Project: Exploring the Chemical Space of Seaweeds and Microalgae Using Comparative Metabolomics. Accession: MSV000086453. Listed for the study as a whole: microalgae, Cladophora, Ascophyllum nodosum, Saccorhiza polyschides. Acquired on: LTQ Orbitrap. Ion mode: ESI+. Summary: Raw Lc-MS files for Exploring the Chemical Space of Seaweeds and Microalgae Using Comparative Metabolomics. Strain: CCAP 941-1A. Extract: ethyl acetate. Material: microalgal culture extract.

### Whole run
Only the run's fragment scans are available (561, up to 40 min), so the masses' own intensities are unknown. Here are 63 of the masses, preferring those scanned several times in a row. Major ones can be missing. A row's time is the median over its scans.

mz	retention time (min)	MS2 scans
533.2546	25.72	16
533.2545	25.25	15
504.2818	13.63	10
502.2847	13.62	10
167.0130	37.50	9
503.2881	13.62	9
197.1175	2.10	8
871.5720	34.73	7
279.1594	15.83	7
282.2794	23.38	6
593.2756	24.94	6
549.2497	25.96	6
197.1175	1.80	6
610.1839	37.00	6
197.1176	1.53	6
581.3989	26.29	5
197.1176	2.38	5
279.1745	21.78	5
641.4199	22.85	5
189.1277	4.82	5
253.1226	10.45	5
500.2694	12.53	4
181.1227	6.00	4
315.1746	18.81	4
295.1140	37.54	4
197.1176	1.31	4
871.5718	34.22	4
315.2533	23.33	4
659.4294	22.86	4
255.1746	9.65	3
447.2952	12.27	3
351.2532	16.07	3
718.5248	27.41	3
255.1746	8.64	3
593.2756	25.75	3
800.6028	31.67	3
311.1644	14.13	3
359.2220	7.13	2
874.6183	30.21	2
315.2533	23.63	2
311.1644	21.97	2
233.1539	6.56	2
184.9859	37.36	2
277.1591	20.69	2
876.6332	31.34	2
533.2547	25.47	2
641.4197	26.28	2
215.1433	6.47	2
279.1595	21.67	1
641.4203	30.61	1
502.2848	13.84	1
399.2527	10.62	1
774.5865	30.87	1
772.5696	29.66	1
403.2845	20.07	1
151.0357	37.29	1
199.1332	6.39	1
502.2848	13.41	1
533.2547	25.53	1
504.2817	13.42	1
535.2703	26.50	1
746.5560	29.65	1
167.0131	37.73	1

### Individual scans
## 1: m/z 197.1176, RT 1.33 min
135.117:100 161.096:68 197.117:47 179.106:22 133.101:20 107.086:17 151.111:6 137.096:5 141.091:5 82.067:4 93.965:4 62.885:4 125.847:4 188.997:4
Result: C11H16O3, [M+H]+: Loliolide or an isomer (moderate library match). C12(C)CC(O)CC(C)(C)C1=CC(=O)O2. Class: Organoheterocyclic compounds > Benzofurans.
Peak assignments: 107.086 C8H11+ loss of C3H6O3; 133.101 C10H13+ loss of CH2O2 + H2O; 135.117 C10H15+ loss of CH2O3; 137.096 C9H13O+ loss of C2H4O2; 151.111 C10H15O+ loss of CH2O2; 161.096 C11H13O+ loss of 2 H2O; 179.106 C11H15O2+ loss of H2O; 197.117 C11H17O3+ (precursor)

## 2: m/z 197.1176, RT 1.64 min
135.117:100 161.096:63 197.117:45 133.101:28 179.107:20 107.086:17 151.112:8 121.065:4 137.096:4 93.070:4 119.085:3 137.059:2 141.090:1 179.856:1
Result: Formula C11H16O3, ion [M+H]+. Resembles Loliolide (CC1(C)CC(O)CC2(C)OC(=O)C=C12) but not peak for peak; possibly an isomer. Compound class: Organoheterocyclic compounds / Benzofurans.
Peak assignments: 93.070 C7H9+ loss of C4H8O3; 107.086 C8H11+ loss of C3H6O3; 119.085 C9H11+ loss of C2H6O3; 121.065 C8H9O+ loss of C3H8O2; 133.101 C10H13+ loss of CH2O2 + H2O; 135.117 C10H15+ loss of CH2O3; 137.059 C8H9O2+ loss of C3H8O; 137.096 C9H13O+ loss of C2H4O2; 151.112 C10H15O+ loss of CH2O2; 161.096 C11H13O+ loss of 2 H2O; 179.107 C11H15O2+ loss of H2O; 197.117 C11H17O3+ (precursor)

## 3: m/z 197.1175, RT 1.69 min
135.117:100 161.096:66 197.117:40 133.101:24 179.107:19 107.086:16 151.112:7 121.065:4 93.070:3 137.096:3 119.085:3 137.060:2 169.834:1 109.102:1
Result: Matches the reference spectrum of Loliolide. Formula C11H16O3, ion [M+H]+, structure CC1(C)CC(O)CC2(C)OC(=O)C=C12. Compound class: Benzofurans.
Peak assignments: 93.070 C7H9+ loss of C4H8O3; 107.086 C8H11+ loss of C3H6O3; 109.102 C8H13+ loss of C3H4O3; 119.085 C9H11+ loss of C2H6O3; 121.065 C8H9O+ loss of C3H8O2; 133.101 C10H13+ loss of CH2O2 + H2O; 135.117 C10H15+ loss of CH2O3; 137.060 C8H9O2+ loss of C3H8O; 137.096 C9H13O+ loss of C2H4O2; 151.112 C10H15O+ loss of CH2O2; 161.096 C11H13O+ loss of 2 H2O; 179.107 C11H15O2+ loss of H2O; 197.117 C11H17O3+ (precursor)

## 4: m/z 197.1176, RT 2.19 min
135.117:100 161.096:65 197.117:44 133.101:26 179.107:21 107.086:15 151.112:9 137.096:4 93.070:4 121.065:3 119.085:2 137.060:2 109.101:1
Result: Neutral formula C11H16O3 ([M+H]+); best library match Loliolide, SMILES CC1(C)CC(O)CC2(C)OC(=O)C=C12.
Peak assignments: 93.070 C7H9+ loss of C4H8O3; 107.086 C8H11+ loss of C3H6O3; 109.101 C8H13+ loss of C3H4O3; 119.085 C9H11+ loss of C2H6O3; 121.065 C8H9O+ loss of C3H8O2; 133.101 C10H13+ loss of CH2O2 + H2O; 135.117 C10H15+ loss of CH2O3; 137.060 C8H9O2+ loss of C3H8O; 137.096 C9H13O+ loss of C2H4O2; 151.112 C10H15O+ loss of CH2O2; 161.096 C11H13O+ loss of 2 H2O; 179.107 C11H15O2+ loss of H2O; 197.117 C11H17O3+ (precursor)

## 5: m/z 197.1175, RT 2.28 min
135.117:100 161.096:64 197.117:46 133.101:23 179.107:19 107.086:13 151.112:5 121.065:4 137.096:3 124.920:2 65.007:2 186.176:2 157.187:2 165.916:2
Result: Tentative: Loliolide (C11H16O3, [M+H]+), C12(C)CC(O)CC(C)(C)C1=CC(=O)O2, or a close isomer.
Peak assignments: 107.086 C8H11+ loss of C3H6O3; 121.065 C8H9O+ loss of C3H8O2; 133.101 C10H13+ loss of CH2O2 + H2O; 135.117 C10H15+ loss of CH2O3; 137.096 C9H13O+ loss of C2H4O2; 151.112 C10H15O+ loss of CH2O2; 161.096 C11H13O+ loss of 2 H2O; 179.107 C11H15O2+ loss of H2O; 197.117 C11H17O3+ (precursor)

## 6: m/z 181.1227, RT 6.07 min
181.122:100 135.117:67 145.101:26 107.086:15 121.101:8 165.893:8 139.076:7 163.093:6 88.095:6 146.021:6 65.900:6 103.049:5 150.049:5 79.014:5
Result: [M+H]+ of C11H16O2, probably Dihydroactinidiolide, CC1(C)CCCC2(C)OC(=O)C=C12. Class: Benzofurans. This scan alone may not settle the call.
Ranked candidates for C11H16O2 [M+H]+: Dihydroactinidiolide, CC1(C)CCCC2(C)OC(=O)C=C12 (0.76); something else (0.24)
Peak assignments: 107.086 C8H11+ loss of C3H6O2; 121.101 C9H13+ loss of C2H4O2; 135.117 C10H15+ loss of CH2O2; 139.076 C8H11O2+ loss of C3H6; 145.101 C11H13+ loss of 2 H2O; 181.122 C11H17O2+ (precursor)

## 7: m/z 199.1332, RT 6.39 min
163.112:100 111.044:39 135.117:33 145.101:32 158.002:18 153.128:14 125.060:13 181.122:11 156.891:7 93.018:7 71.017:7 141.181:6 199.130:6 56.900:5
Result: C11H19O3+; most likely C11H18O3 as [M+H]+. No structure assigned.
Ranked candidates for C11H18O3 [M+H]+: CC1=C(CCCCC(C)O)COC1=O (in silico) (0.12); 4-[(1S)-1-hydroxyhexyl]-3-methylideneoxolan-2-one, C=C1C(=O)OCC1C(O)CCCCC (0.04); Alkyldihydropyrone A, CC1=C(O)CC(CCC(C)C)OC1=O (0.03); something else (0.81)
Peak assignments: 111.044 C6H7O2+ loss of C5H12O; 125.060 C7H9O2+ loss of C4H10O; 135.117 C10H15+ loss of CH2O2 + H2O; 145.101 C11H13+ loss of 3 H2O; 153.128 C10H17O+ loss of CH2O2; 163.112 C11H15O+ loss of 2 H2O; 181.122 C11H17O2+ loss of H2O

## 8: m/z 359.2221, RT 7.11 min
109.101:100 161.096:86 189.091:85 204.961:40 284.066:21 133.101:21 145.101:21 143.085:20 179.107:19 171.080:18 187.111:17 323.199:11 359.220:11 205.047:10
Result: C22H31O4+; most likely C22H30O4 as [M+H]+. No structure assigned.
Peak assignments: 109.101 C8H13+; 133.101 C10H13+; 143.085 C11H11+; 145.101 C11H13+; 161.096 C11H13O+ loss of C11H18O3; 171.080 C12H11O+ loss of C10H20O3; 179.107 C11H15O2+ loss of C11H16O2; 187.111 C13H15O+ loss of C9H16O3; 189.091 C12H13O2+ loss of C10H18O2; 359.220 C22H31O4+ (precursor)

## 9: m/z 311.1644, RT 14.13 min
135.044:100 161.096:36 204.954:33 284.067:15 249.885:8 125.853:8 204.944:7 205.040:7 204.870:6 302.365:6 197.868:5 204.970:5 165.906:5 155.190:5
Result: [M+H]+ of C20H22O3; a weak lead is Avobenzone, COc1ccc(C(=O)CC(=O)c2ccc(C(C)(C)C)cc2)cc1 or something close to it. Class: Linear 1,3-diarylpropanoids.
Ranked candidates for C20H22O3 [M+H]+: Avobenzone, COc1ccc(C(=O)CC(=O)c2ccc(C(C)(C)C)cc2)cc1 (0.43); something else (0.57)
Peak assignments: 135.044 C8H7O2+ loss of C12H16O; 161.096 C11H13O+ loss of C9H10O2

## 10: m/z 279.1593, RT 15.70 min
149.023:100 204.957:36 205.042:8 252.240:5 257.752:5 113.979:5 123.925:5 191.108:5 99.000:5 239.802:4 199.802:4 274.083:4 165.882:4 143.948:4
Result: C16H23O4+; most likely C16H22O4 as [M+H]+. No structure assigned.
Ranked candidates for C16H22O4 [M+H]+: Octyl hydrogen phthalate, CCCCCCCCOC(=O)c1ccccc1C(=O)O (0.04); Diisobutyl phthalate, CC(C)COC(=O)c1ccccc1C(=O)OCC(C)C (0.04); Dibutyl phthalate, CCCCOC(=O)c1ccccc1C(=O)OCCCC (0.04); something else (0.88)
Peak assignments: 149.023 C8H5O3+ loss of C8H18O

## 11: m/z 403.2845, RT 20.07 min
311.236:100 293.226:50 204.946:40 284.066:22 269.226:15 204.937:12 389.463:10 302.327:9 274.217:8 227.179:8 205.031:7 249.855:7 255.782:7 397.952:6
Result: C25H39O4+; most likely C25H38O4 as [M+H]+. No structure assigned.
Ranked candidates for C25H38O4 [M+H]+: CCC(=O)OC1CCC2C3CCC45CC6(O)CC(CC(C6)C4(C)C3CCC12C)O5 (0.10); something else (0.90)
Peak assignments: 227.179 C17H23+ loss of C8H16O4; 269.226 C20H29+ loss of C5H10O4; 293.226 C22H29+; 311.236 C22H31O+ loss of C3H8O3

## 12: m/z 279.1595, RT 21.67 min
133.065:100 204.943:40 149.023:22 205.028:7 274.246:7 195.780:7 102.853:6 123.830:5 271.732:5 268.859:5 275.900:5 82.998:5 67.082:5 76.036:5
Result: C16H23O4+; most likely C16H22O4 as [M+H]+. No structure assigned.
Peak assignments: 133.065 C9H9O+ loss of C7H14O3; 149.023 C8H5O3+ loss of C8H18O

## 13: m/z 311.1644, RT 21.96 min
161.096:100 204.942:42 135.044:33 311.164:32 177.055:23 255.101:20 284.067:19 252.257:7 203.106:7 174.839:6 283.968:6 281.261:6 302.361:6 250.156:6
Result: Tentatively Avobenzone, COc1ccc(C(=O)CC(=O)c2ccc(C(C)(C)C)cc2)cc1 (C20H22O3, [M+H]+). This scan alone may not settle the call.
Ranked candidates for C20H22O3 [M+H]+: Avobenzone, COc1ccc(C(=O)CC(=O)c2ccc(C(C)(C)C)cc2)cc1 (0.57); COc1ccc(C(O)=CC(=O)c2ccc(C(C)(C)C)cc2)cc1 (0.03); something else (0.40)
Peak assignments: 135.044 C8H7O2+ loss of C12H16O; 161.096 C11H13O+ loss of C9H10O2; 177.055 C10H9O3+ loss of C10H14; 203.106 C13H15O2+ loss of C7H8O; 255.101 C16H15O3+ loss of C4H8; 311.164 C20H23O3+ (precursor)

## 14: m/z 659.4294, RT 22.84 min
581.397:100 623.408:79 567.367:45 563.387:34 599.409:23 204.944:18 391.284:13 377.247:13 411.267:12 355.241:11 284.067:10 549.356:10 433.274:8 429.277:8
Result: Tentatively Fucoxanthin, CC(=O)OC1CC(C)(C)C(=C=CC(C)=CC=CC(C)=CC=CC=C(C)C=CC=C(C)C(=O)CC23OC2(C)CC(O)CC3(C)C)C(C)(O)C1 (C42H58O6, [M+H]+).
Ranked candidates for C42H58O6 [M+H]+: Fucoxanthin, CC(=O)OC1CC(C)(C)C(=C=CC(C)=CC=CC(C)=CC=CC=C(C)C=CC=C(C)C(=O)CC23OC2(C)CC(O)CC3(C)C)C(C)(O)C1 (0.69); something else (0.31)
Peak assignments: 377.247 C26H33O2+; 391.284 C24H39O4+; 411.267 C30H35O+; 433.274 C29H37O3+; 549.356 C35H49O5+ loss of C7H10O; 563.387 C40H51O2+; 567.367 C35H51O6+ loss of C7H8; 581.397 C40H53O3+ loss of C2H6O3; 599.409 C40H55O4+ loss of C2H4O2

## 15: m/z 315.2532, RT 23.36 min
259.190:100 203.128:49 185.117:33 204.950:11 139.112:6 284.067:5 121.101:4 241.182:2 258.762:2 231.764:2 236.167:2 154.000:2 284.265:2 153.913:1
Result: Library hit: Dibutyl sebacate; C18H34O4; [M+H]+; CCCCOC(=O)CCCCCCCCC(=O)OCCCC.
Peak assignments: 121.101 C9H13+; 139.112 C9H15O+ loss of C9H20O3; 185.117 C10H17O3+ loss of C8H18O; 203.128 C10H19O4+ loss of C8H16; 259.190 C14H27O4+ (piece *OC(=O)CCCCCCCCC(=O)OCCCC)

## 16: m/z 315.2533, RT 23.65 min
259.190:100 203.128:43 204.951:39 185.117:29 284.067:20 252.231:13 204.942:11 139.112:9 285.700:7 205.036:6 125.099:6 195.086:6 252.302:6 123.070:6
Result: [M+H]+ of C18H34O4; a weak lead is Dibutyl sebacate, CCCCOC(=O)CCCCCCCCC(=O)OCCCC or something close to it. Class: Fatty Acyls.
Ranked candidates for C18H34O4 [M+H]+: Dibutyl sebacate, CCCCOC(=O)CCCCCCCCC(=O)OCCCC (0.43); 10-octoxy-10-oxodecanoic acid, CCCCCCCCOC(=O)CCCCCCCCC(=O)O (0.03); something else (0.54)
Peak assignments: 139.112 C9H15O+ loss of C9H20O3; 185.117 C10H17O3+ loss of C8H18O; 203.128 C10H19O4+ loss of C8H16; 259.190 C14H27O4+ loss of C4H8

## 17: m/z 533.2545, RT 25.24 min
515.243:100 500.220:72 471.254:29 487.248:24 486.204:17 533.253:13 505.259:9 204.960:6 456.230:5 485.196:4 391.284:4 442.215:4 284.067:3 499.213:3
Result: C33H33N4O3+; most likely C33H32N4O3 as [M+H]+. No structure assigned. Class: Tetrapyrroles and derivatives.
Peak assignments: 471.254 C32H31N4+ loss of CH2O3; 485.196 C31H25N4O2+; 486.204 C31H26N4O2+•; 487.248 C32H31N4O+ loss of CH2O2; 500.220 C32H28N4O2+•; 505.259 C32H33N4O2+ loss of CO; 515.243 C33H31N4O2+ loss of H2O; 533.253 C33H33N4O3+ (precursor)

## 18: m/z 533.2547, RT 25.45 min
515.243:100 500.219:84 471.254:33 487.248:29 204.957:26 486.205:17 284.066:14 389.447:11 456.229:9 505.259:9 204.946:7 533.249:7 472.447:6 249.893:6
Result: C33H33N4O3+; most likely C33H32N4O3 as [M+H]+. No structure assigned. Class: Tetrapyrroles and derivatives. This scan alone may not settle the call.
Peak assignments: 456.229 C28H30N3O3+ loss of C5H3N; 471.254 C32H31N4+ loss of CH2O3; 486.205 C31H26N4O2+•; 487.248 C32H31N4O+ loss of CH2O2; 500.219 C32H28N4O2+•; 505.259 C32H33N4O2+ loss of CO; 515.243 C33H31N4O2+ loss of H2O; 533.249 C33H33N4O3+ (precursor)

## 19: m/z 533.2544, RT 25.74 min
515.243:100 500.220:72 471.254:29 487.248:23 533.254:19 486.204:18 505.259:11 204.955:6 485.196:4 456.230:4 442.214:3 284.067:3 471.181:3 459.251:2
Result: C33H33N4O3+; most likely C33H32N4O3 as [M+H]+. No structure assigned. Class: Tetrapyrroles and derivatives.
Peak assignments: 471.254 C32H31N4+ loss of CH2O3; 485.196 C31H25N4O2+; 486.204 C31H26N4O2+•; 487.248 C32H31N4O+ loss of CH2O2; 500.220 C32H28N4O2+•; 505.259 C32H33N4O2+ loss of CO; 515.243 C33H31N4O2+ loss of H2O; 533.254 C33H33N4O3+ (precursor)

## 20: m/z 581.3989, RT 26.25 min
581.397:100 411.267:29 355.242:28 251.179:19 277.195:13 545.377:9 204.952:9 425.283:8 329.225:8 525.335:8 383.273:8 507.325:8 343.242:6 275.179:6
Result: C40H53O3+; most likely C40H52O3 as [M+H]+. No structure assigned.
Peak assignments: 251.179 C19H23+; 275.179 C21H23+; 277.195 C21H25+; 343.242 C26H31+; 355.242 C27H31+; 383.273 C29H35+ loss of C11H18O3; 411.267 C30H35O+ loss of C10H18O2; 425.283 C31H37O+ loss of C9H16O2; 507.325 C36H43O2+ loss of C4H10O; 525.335 C36H45O3+ loss of C4H8; 545.377 C40H49O+ loss of 2 H2O; 581.397 C40H53O3+ (precursor)

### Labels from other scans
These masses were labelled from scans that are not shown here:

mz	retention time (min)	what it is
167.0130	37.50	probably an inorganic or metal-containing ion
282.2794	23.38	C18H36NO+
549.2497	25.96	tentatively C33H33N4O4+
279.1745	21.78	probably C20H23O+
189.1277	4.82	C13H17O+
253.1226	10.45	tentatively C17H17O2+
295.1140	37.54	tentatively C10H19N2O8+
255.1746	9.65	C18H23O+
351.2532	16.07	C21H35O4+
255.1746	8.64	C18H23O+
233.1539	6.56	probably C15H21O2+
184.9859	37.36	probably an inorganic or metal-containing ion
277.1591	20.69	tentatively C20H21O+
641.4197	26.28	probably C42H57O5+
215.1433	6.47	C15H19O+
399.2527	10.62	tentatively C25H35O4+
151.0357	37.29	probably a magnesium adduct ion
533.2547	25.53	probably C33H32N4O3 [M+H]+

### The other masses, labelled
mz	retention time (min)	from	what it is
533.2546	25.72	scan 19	probably C33H32N4O3 [M+H]+
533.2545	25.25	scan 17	probably C33H32N4O3 [M+H]+
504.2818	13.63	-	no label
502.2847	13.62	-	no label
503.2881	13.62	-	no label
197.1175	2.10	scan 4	putatively Loliolide, C11H16O3 [M+H]+
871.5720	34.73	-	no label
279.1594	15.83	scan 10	probably C16H22O4 [M+H]+
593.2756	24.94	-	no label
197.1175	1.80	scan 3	putatively Loliolide, C11H16O3 [M+H]+
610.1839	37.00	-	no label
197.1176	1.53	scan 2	tentatively Loliolide or an isomer, C11H16O3 [M+H]+
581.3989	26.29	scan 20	probably C40H52O3 [M+H]+
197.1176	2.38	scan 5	tentatively Loliolide or an isomer, C11H16O3 [M+H]+
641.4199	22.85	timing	probably [M+H-H2O]+ of the molecule that gives 659.4294 (tentatively Fucoxanthin)
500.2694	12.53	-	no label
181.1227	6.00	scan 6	likely Dihydroactinidiolide, C11H16O2 [M+H]+
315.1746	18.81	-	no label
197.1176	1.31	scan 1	tentatively Loliolide or an isomer, C11H16O3 [M+H]+
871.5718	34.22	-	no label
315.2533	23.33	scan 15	putatively Dibutyl sebacate, C18H34O4 [M+H]+, usually a lab contaminant
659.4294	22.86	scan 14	tentatively Fucoxanthin, C42H58O6 [M+H]+
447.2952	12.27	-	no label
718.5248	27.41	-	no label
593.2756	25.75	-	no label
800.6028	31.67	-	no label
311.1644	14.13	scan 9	tentatively Avobenzone or an isomer, C20H22O3 [M+H]+
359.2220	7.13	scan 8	probably C22H30O4 [M+H]+
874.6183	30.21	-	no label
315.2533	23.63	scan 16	tentatively Dibutyl sebacate or an isomer, C18H34O4 [M+H]+, usually a lab contaminant
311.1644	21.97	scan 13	tentatively Avobenzone, C20H22O3 [M+H]+
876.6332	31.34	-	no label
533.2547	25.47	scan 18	probably C33H32N4O3 [M+H]+
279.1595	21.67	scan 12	probably C16H22O4 [M+H]+
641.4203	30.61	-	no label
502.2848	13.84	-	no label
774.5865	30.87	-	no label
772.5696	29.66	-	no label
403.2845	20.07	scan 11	probably C25H38O4 [M+H]+
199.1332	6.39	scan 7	probably C11H18O3 [M+H]+
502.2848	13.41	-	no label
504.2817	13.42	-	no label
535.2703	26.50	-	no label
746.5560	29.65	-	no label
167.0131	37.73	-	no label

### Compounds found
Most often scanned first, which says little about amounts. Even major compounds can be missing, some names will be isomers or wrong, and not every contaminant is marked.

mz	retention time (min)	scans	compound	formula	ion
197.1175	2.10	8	putatively Loliolide	C11H16O3	[M+H]+
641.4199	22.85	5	tentatively Fucoxanthin	C42H58O6	probably [M+H-H2O]+
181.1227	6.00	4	likely Dihydroactinidiolide	C11H16O2	[M+H]+
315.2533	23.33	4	putatively Dibutyl sebacate, usually a lab contaminant	C18H34O4	[M+H]+
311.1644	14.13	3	tentatively Avobenzone or an isomer	C20H22O3	[M+H]+